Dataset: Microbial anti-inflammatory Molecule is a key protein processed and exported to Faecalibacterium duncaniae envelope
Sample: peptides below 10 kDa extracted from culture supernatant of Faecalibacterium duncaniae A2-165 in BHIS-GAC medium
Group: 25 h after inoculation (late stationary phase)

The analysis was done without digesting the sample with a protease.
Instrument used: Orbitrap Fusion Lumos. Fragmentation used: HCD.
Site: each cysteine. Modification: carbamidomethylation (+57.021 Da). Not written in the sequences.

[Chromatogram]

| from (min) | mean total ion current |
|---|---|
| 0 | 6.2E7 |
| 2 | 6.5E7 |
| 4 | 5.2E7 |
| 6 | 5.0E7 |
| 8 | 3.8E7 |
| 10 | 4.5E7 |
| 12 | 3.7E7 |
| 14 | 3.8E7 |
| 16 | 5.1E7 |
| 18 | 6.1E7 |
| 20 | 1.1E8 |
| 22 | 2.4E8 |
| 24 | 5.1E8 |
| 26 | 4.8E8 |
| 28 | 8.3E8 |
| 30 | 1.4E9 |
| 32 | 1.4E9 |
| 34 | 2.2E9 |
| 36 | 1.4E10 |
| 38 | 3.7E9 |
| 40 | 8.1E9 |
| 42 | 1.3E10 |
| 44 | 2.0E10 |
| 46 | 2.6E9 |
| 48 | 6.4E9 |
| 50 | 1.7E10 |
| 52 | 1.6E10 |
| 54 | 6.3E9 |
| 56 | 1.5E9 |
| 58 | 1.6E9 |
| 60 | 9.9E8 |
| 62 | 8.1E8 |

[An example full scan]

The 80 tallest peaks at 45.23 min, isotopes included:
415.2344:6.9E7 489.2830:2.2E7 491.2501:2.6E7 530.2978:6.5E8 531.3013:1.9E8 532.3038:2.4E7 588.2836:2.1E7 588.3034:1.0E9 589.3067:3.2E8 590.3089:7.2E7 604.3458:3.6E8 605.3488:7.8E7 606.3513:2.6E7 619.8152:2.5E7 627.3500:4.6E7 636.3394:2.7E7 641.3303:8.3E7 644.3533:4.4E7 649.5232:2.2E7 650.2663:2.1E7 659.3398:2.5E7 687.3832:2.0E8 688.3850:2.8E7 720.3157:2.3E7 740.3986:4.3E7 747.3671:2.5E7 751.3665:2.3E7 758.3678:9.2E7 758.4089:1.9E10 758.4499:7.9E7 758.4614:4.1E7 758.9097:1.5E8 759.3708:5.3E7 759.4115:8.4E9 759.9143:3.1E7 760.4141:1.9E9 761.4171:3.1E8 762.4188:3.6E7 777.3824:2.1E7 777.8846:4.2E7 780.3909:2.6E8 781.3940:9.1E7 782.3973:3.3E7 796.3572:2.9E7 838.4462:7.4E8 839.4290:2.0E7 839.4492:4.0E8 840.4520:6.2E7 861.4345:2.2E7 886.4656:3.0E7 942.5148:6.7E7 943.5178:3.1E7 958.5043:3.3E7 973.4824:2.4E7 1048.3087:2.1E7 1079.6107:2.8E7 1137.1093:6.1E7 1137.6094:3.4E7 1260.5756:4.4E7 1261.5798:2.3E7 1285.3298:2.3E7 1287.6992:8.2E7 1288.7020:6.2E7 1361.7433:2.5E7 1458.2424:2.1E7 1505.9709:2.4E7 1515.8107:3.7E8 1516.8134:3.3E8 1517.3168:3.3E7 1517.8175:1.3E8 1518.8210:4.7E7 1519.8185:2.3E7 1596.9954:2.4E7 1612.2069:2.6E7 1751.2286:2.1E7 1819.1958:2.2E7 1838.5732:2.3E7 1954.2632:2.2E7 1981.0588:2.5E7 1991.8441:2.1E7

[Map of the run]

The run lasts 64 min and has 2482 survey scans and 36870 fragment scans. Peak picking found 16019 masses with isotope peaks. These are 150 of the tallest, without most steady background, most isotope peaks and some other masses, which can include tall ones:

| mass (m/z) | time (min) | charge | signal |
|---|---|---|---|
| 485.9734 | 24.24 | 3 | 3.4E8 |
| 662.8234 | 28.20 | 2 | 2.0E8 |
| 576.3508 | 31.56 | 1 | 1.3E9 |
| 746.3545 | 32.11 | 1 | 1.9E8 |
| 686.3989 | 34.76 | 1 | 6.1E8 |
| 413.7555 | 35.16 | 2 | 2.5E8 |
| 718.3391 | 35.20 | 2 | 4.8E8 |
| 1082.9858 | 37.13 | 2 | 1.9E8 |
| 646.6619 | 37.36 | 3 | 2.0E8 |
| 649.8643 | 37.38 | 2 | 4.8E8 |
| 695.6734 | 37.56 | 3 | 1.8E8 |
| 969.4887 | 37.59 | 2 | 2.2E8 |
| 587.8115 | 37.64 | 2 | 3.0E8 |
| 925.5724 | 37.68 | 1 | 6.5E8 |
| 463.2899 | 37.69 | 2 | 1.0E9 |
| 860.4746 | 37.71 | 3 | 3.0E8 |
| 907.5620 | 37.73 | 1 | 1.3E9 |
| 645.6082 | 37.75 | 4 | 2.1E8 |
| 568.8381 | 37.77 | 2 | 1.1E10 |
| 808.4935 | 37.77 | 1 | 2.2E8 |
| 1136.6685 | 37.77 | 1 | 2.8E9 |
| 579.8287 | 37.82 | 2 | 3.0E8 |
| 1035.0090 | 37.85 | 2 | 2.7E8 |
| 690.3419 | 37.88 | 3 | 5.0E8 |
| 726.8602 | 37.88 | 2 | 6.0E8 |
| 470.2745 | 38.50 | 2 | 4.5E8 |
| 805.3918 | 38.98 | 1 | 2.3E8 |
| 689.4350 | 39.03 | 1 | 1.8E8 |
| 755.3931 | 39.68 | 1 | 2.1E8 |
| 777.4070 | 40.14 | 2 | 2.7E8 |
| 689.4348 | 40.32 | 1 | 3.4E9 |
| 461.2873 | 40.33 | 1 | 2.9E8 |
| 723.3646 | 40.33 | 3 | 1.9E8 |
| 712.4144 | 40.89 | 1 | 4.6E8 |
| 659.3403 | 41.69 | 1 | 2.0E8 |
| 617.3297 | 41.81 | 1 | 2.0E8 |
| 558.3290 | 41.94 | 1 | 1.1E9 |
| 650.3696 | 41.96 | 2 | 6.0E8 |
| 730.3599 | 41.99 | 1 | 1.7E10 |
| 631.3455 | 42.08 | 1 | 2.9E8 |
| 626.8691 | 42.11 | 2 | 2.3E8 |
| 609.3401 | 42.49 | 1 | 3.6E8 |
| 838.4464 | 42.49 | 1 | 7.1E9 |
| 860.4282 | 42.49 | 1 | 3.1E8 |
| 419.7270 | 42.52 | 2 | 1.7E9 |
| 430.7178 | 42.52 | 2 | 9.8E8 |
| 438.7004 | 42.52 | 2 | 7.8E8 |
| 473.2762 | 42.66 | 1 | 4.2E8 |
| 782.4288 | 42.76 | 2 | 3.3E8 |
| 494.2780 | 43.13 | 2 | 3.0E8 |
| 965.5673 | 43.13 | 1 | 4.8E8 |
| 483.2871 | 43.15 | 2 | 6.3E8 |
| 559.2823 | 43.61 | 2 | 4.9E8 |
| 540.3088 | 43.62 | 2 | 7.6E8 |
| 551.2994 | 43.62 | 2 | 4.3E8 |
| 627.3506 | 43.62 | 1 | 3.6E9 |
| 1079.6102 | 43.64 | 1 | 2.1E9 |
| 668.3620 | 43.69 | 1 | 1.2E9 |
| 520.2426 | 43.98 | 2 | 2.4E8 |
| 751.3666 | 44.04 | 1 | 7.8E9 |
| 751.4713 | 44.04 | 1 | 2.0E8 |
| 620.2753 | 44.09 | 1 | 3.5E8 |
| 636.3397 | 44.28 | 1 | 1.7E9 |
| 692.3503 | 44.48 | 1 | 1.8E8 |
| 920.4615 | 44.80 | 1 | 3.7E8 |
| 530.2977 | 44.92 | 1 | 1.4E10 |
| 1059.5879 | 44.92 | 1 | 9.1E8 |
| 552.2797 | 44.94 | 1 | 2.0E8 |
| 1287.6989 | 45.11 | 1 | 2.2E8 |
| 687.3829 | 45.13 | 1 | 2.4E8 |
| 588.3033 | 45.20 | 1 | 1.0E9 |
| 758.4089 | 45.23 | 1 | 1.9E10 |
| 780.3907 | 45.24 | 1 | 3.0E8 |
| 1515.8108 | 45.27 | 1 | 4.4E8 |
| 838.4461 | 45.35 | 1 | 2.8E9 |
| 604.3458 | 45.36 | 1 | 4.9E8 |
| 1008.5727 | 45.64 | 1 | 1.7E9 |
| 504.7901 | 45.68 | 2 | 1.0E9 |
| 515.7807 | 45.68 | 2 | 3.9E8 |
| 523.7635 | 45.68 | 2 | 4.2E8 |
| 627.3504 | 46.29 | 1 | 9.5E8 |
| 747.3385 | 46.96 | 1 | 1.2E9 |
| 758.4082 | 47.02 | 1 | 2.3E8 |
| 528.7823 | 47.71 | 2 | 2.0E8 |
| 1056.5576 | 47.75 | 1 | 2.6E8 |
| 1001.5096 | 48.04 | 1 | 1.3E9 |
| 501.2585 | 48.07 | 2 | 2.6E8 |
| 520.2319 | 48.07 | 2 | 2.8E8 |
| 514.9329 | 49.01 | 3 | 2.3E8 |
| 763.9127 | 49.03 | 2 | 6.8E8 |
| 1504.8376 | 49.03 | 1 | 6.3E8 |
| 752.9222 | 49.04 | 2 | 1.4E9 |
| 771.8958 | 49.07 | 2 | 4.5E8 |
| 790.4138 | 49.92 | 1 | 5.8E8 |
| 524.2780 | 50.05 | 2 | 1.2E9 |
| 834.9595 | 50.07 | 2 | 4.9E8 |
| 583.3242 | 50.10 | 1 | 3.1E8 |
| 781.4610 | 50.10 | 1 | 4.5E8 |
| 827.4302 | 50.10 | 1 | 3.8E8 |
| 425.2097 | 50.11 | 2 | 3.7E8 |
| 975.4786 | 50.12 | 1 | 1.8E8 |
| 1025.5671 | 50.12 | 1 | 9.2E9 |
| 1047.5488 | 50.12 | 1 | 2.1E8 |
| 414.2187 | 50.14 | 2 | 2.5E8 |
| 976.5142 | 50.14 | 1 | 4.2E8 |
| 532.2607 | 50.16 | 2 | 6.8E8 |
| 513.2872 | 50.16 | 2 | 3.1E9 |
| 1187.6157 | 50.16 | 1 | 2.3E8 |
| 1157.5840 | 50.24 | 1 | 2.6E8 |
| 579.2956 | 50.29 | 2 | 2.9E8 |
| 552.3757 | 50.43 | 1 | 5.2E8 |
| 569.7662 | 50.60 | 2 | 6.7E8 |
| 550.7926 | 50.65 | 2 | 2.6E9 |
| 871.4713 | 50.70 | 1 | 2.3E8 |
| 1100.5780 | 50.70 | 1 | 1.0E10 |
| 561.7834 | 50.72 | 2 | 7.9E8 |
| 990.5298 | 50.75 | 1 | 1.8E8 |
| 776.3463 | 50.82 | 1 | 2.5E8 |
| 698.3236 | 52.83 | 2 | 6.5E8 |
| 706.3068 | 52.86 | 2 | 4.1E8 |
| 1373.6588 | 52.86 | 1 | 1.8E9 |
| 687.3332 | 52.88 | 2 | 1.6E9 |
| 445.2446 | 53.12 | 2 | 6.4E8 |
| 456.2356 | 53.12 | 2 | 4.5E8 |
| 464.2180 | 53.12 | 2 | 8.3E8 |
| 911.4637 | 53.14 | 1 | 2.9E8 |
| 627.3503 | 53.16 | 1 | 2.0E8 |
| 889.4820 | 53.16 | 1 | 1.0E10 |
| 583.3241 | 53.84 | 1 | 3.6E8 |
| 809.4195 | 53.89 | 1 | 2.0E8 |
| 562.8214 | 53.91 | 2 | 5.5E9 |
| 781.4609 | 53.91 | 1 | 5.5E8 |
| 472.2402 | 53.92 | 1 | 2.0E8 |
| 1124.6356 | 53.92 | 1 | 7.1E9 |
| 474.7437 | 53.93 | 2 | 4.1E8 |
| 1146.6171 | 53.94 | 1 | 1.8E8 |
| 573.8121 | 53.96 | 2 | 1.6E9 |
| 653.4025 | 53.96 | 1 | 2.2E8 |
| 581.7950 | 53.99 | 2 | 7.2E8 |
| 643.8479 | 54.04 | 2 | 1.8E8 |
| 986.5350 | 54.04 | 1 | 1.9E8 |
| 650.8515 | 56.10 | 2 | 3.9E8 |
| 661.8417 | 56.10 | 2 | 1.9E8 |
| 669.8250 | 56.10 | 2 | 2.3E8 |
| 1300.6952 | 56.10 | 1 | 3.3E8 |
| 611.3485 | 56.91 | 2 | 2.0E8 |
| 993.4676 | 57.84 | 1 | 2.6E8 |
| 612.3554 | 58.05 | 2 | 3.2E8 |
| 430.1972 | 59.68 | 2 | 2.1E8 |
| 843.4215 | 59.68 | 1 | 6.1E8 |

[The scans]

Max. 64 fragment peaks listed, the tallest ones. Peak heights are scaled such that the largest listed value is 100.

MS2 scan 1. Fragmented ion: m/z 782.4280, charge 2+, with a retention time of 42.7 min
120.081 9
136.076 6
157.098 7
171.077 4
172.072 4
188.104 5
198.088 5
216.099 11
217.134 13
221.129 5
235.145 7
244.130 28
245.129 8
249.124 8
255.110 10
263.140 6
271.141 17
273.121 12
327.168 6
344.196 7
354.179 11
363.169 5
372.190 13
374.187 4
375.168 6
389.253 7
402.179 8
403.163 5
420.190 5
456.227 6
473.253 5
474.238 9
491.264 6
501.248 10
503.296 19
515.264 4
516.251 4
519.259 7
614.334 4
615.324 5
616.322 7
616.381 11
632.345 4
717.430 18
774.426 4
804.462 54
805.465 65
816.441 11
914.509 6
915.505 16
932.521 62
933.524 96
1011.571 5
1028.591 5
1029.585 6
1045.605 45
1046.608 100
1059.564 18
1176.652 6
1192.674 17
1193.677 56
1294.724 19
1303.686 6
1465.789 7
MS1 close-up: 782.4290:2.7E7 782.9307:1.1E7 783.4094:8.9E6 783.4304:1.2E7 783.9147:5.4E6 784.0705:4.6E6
Putative peptide: VGNTFLQSTINRTI (firm)
Protein: Microbial anti-inflammatory molecule (FAEPRAA2165_01342, C7H4X2)
Fragment annotation:
| m/z | ion |
|---|---|
| 120.081 | immonium F |
| 157.098 | b2 |
| 255.110 | int. GNT-H2O |
| 271.141 | b3 |
| 273.121 | int. GNT |
| 344.196 | a4 |
| 354.179 | b4-H2O |
| 363.169 | int. NTF |
| 372.190 | b4 |
| 389.253 | y3 |
| 420.190 | int. GNTF |
| 491.264 | a5 |
| 501.248 | b5-H2O |
| 503.296 | y4 |
| 519.259 | b5 |
| 614.334 | b6-H2O |
| 616.381 | y5 |
| 632.345 | b6 |
| 717.430 | y6 |
| 804.462 | y7 |
| 914.509 | y8-H2O |
| 932.521 | y8 |
| 1045.605 | y9 |
| 1192.674 | y10 |

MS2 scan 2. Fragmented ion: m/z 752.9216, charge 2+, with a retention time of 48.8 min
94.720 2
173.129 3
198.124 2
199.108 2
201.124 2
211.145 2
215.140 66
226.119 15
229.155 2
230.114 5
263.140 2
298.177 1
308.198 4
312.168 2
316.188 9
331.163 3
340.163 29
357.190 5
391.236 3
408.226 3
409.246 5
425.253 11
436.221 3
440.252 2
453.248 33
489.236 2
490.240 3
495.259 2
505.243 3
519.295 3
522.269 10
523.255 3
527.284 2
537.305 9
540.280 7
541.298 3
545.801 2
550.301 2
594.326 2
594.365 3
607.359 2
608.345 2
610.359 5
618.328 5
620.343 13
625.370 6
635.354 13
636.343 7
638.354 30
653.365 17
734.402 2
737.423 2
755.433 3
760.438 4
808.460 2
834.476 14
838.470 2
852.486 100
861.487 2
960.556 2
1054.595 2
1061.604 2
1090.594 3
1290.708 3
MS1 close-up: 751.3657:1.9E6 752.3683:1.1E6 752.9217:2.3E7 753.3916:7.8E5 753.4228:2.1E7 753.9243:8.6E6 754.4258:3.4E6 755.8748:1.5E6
Putative peptide: SLPQNIPPLTQTPV (firm)
Protein: Beta-casein (CSN2, P02666, Bos taurus), a common contaminant
Fragment annotation:
| m/z | ion |
|---|---|
| 173.129 | a2 |
| 198.124 | int. PQ-CO |
| 199.108 | int. TP |
| 201.124 | b2 |
| 211.145 | int. LP |
| 215.140 | y2 |
| 226.119 | int. PQ |
| 230.114 | int. TQ |
| 298.177 | b3 |
| 308.198 | int. IPP |
| 316.188 | y3 |
| 331.163 | int. TQT |
| 340.163 | int. PQN |
| 408.226 | b4-H2O |
| 409.246 | int. PPLT |
| 440.252 | int. PLTQ |
| 453.248 | int. LPQN |
| 522.269 | b5-H2O |
| 523.255 | b5-NH3 |
| 527.284 | y5-H2O |
| 537.305 | int. PPLTQ |
| 540.280 | b5 |
| 541.298 | int. PLTQT |
| 550.301 | int. PQNIP |
| 625.370 | a6 |
| 635.354 | b6-H2O |
| 636.343 | b6-NH3 |
| 638.354 | int. PPLTQT |
| 653.365 | b6 |
| 737.423 | y7-H2O |
| 755.433 | y7 |
| 834.476 | y8-H2O |
| 852.486 | y8 |
| 960.556 | b9 |
| 1061.604 | b10 |
| 1290.708 | b12 |

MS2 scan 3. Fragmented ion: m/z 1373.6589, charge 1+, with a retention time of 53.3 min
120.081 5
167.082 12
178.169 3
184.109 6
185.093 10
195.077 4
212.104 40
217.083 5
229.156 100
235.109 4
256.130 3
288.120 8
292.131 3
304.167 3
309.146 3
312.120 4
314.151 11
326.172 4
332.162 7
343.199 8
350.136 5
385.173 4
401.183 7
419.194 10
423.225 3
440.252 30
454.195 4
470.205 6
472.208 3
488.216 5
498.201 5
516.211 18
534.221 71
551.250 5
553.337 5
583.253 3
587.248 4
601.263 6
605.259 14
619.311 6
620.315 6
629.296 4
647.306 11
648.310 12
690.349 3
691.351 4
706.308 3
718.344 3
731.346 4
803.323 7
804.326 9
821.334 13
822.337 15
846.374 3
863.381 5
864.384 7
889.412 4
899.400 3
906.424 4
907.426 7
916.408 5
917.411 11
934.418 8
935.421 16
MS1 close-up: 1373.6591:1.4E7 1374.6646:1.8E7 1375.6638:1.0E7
Putative peptide: TDAPSFSDIPNPI (firm)
Protein: Alpha-S1-casein (CSN1S1, P02662, Bos taurus), a common contaminant
Fragment annotation:
| m/z | ion |
|---|---|
| 120.081 | immonium F |
| 217.083 | b2 |
| 229.156 | y2 |
| 256.130 | int. APS |
| 288.120 | b3 |
| 314.151 | int. PSF-H2O |
| 326.172 | int. DIP |
| 332.162 | int. PSF |
| 343.199 | y3 |
| 350.136 | int. FSD |
| 385.173 | b4 |
| 419.194 | int. PSFS |
| 440.252 | y4 |
| 472.208 | b5 |
| 534.221 | int. PSFSD |
| 553.337 | y5 |
| 601.263 | b6-H2O |
| 647.306 | int. PSFSDI |
| 706.308 | b7 |
| 803.323 | b8-H2O |
| 821.334 | b8 |
| 906.424 | a9 |
| 916.408 | b9-H2O |
| 934.418 | b9 |

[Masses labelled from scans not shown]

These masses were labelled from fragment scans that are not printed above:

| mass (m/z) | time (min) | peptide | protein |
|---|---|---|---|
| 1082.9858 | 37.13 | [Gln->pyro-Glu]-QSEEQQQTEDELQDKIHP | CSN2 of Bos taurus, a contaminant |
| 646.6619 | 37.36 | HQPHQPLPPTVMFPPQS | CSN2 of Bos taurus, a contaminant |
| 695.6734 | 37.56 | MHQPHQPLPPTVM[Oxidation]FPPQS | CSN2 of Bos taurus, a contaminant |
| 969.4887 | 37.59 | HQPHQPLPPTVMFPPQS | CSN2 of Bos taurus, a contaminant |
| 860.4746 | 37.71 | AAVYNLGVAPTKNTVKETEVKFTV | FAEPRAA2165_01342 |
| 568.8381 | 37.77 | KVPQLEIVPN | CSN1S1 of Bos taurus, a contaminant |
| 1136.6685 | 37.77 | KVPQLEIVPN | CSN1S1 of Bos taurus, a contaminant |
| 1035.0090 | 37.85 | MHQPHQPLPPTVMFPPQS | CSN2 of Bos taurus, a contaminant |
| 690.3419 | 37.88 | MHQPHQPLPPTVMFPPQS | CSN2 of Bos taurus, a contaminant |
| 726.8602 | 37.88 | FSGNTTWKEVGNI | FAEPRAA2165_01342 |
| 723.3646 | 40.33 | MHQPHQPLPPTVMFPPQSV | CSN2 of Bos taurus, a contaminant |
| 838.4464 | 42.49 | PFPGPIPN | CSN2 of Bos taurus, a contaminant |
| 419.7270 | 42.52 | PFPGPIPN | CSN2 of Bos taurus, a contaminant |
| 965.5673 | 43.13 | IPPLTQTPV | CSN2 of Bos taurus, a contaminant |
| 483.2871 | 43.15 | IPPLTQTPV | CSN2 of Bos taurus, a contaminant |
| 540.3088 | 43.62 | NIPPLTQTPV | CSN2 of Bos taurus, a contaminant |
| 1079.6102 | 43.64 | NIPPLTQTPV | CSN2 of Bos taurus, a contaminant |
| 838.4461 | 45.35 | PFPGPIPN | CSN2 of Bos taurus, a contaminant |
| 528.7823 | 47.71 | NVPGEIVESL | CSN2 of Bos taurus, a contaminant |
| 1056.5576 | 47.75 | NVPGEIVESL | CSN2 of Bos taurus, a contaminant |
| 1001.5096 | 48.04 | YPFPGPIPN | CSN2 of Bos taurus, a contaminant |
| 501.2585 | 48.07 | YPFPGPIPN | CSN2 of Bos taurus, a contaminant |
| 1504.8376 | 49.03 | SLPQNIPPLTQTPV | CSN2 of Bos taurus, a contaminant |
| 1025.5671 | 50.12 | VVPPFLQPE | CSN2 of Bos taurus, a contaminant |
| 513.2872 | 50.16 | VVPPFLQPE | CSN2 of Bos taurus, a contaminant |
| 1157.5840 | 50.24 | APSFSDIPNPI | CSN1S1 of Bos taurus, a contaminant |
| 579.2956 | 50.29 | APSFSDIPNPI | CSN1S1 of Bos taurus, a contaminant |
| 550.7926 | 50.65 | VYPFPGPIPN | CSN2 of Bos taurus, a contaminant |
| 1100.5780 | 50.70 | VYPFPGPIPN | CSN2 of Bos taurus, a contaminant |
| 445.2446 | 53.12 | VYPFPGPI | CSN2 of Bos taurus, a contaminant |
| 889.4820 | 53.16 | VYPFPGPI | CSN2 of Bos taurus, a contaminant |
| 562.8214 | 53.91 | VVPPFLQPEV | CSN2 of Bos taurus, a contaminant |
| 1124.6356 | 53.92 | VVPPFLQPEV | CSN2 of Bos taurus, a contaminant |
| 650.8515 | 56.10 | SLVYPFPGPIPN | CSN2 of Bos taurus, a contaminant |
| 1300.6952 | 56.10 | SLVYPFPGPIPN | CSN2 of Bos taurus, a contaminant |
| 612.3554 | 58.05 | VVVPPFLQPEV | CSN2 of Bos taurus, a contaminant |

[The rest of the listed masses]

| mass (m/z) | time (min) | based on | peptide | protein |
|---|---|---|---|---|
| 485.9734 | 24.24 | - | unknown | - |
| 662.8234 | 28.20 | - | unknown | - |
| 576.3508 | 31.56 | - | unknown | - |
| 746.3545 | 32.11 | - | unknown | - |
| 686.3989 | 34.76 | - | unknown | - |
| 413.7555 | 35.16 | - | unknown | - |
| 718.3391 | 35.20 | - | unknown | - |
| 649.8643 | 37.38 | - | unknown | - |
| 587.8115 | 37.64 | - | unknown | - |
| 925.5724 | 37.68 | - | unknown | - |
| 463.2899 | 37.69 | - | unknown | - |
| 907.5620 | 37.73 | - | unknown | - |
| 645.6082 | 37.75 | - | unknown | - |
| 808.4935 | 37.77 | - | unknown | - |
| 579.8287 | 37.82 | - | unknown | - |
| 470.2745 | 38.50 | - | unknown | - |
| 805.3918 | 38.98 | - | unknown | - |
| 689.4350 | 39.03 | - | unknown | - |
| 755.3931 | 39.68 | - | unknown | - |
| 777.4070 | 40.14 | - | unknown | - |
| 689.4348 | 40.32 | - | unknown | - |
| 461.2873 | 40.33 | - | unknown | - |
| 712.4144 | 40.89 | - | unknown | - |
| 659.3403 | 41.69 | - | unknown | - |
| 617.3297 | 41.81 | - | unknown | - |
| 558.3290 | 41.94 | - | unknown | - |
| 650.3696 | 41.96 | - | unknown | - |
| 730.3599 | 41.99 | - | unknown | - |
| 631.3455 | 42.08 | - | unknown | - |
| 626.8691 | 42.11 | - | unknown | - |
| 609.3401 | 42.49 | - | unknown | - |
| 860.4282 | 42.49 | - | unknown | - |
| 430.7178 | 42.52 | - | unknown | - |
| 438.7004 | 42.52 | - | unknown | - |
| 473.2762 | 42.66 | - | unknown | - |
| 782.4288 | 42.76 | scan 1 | VGNTFLQSTINRTI | FAEPRAA2165_01342 |
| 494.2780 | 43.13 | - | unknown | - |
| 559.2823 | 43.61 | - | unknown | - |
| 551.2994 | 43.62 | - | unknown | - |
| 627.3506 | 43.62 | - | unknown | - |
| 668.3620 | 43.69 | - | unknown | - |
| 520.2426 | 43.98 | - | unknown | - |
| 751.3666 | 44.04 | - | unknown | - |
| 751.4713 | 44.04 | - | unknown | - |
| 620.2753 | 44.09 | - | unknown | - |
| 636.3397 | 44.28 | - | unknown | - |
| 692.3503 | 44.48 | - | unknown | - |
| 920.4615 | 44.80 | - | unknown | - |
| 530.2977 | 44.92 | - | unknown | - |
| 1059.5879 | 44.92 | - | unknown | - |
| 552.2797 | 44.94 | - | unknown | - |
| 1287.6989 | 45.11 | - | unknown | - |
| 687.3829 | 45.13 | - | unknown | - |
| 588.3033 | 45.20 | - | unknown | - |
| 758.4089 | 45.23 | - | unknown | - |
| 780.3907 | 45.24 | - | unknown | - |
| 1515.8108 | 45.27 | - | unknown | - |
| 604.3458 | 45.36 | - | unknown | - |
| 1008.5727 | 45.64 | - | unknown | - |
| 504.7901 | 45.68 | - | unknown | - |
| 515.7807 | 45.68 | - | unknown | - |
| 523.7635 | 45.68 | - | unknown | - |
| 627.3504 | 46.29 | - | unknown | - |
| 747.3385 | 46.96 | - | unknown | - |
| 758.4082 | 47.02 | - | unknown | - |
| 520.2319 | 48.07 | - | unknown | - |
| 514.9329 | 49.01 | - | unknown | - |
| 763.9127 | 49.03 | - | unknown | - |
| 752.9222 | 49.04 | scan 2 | SLPQNIPPLTQTPV | CSN2 of Bos taurus, a contaminant |
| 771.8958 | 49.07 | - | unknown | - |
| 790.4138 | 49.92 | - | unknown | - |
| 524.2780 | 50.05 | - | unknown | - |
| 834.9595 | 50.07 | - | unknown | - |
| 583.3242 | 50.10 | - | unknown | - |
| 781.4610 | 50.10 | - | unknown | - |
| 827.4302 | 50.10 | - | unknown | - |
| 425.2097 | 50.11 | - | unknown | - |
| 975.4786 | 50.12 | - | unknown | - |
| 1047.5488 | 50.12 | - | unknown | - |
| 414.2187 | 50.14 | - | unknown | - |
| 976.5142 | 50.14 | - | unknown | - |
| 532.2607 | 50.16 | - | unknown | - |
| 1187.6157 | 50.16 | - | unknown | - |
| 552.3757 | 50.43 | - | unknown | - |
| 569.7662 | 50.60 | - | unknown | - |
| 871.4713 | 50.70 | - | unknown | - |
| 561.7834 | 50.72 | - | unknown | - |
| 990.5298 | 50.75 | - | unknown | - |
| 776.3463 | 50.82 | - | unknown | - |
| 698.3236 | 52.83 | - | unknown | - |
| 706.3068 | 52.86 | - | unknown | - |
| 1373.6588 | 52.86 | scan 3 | TDAPSFSDIPNPI | CSN1S1 of Bos taurus, a contaminant |
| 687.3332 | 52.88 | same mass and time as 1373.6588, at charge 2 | TDAPSFSDIPNPI | CSN1S1 of Bos taurus, a contaminant |
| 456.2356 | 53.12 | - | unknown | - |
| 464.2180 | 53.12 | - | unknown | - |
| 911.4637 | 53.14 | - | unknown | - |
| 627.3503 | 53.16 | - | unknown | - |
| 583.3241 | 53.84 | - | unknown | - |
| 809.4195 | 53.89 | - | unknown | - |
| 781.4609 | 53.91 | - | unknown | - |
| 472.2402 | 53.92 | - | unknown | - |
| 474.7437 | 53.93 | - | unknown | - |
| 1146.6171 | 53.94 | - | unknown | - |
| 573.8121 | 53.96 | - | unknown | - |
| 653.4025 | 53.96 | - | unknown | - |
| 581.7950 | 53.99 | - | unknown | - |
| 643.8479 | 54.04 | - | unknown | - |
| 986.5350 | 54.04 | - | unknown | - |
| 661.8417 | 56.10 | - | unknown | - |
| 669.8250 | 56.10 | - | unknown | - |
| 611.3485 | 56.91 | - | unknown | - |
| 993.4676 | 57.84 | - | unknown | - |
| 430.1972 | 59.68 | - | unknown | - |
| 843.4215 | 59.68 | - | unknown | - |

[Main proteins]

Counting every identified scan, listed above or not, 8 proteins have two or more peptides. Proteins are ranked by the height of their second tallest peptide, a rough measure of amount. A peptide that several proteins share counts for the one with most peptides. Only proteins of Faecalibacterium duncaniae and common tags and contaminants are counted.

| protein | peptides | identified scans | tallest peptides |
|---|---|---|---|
| Beta-casein (CSN2, P02666, Bos taurus), a common contaminant | 153 | 689 | 1.0E10 1.0E10 9.2E9 |
| Alpha-S1-casein (CSN1S1, P02662, Bos taurus), a common contaminant | 35 | 115 | 1.1E10 1.8E9 6.6E8 |
| Microbial anti-inflammatory molecule (FAEPRAA2165_01342, C7H4X2) | 61 | 108 | 6.0E8 3.3E8 3.0E8 |
| Beta-lactoglobulin (LGB, P02754, Bos taurus), a common contaminant | 6 | 9 | 4.4E7 2.3E7 6.3E6 |
| Pepsin A (PGA, P00791, Sus scrofa), a common contaminant | 16 | 21 | 4.1E7 1.1E7 6.0E6 |
| Alcohol dehydrogenase 1 (ADH1, P00330, Saccharomyces cerevisiae), a common contaminant | 16 | 21 | 2.7E7 6.6E6 6.3E6 |
| Kappa-casein (CSN3, P02668, Bos taurus), a common contaminant | 4 | 8 | 2.1E7 4.0E6 2.3E6 |
| Enolase 1 (ENO1, P00924, Saccharomyces cerevisiae), a common contaminant | 5 | 8 | 3.5E6 3.2E6 2.8E6 |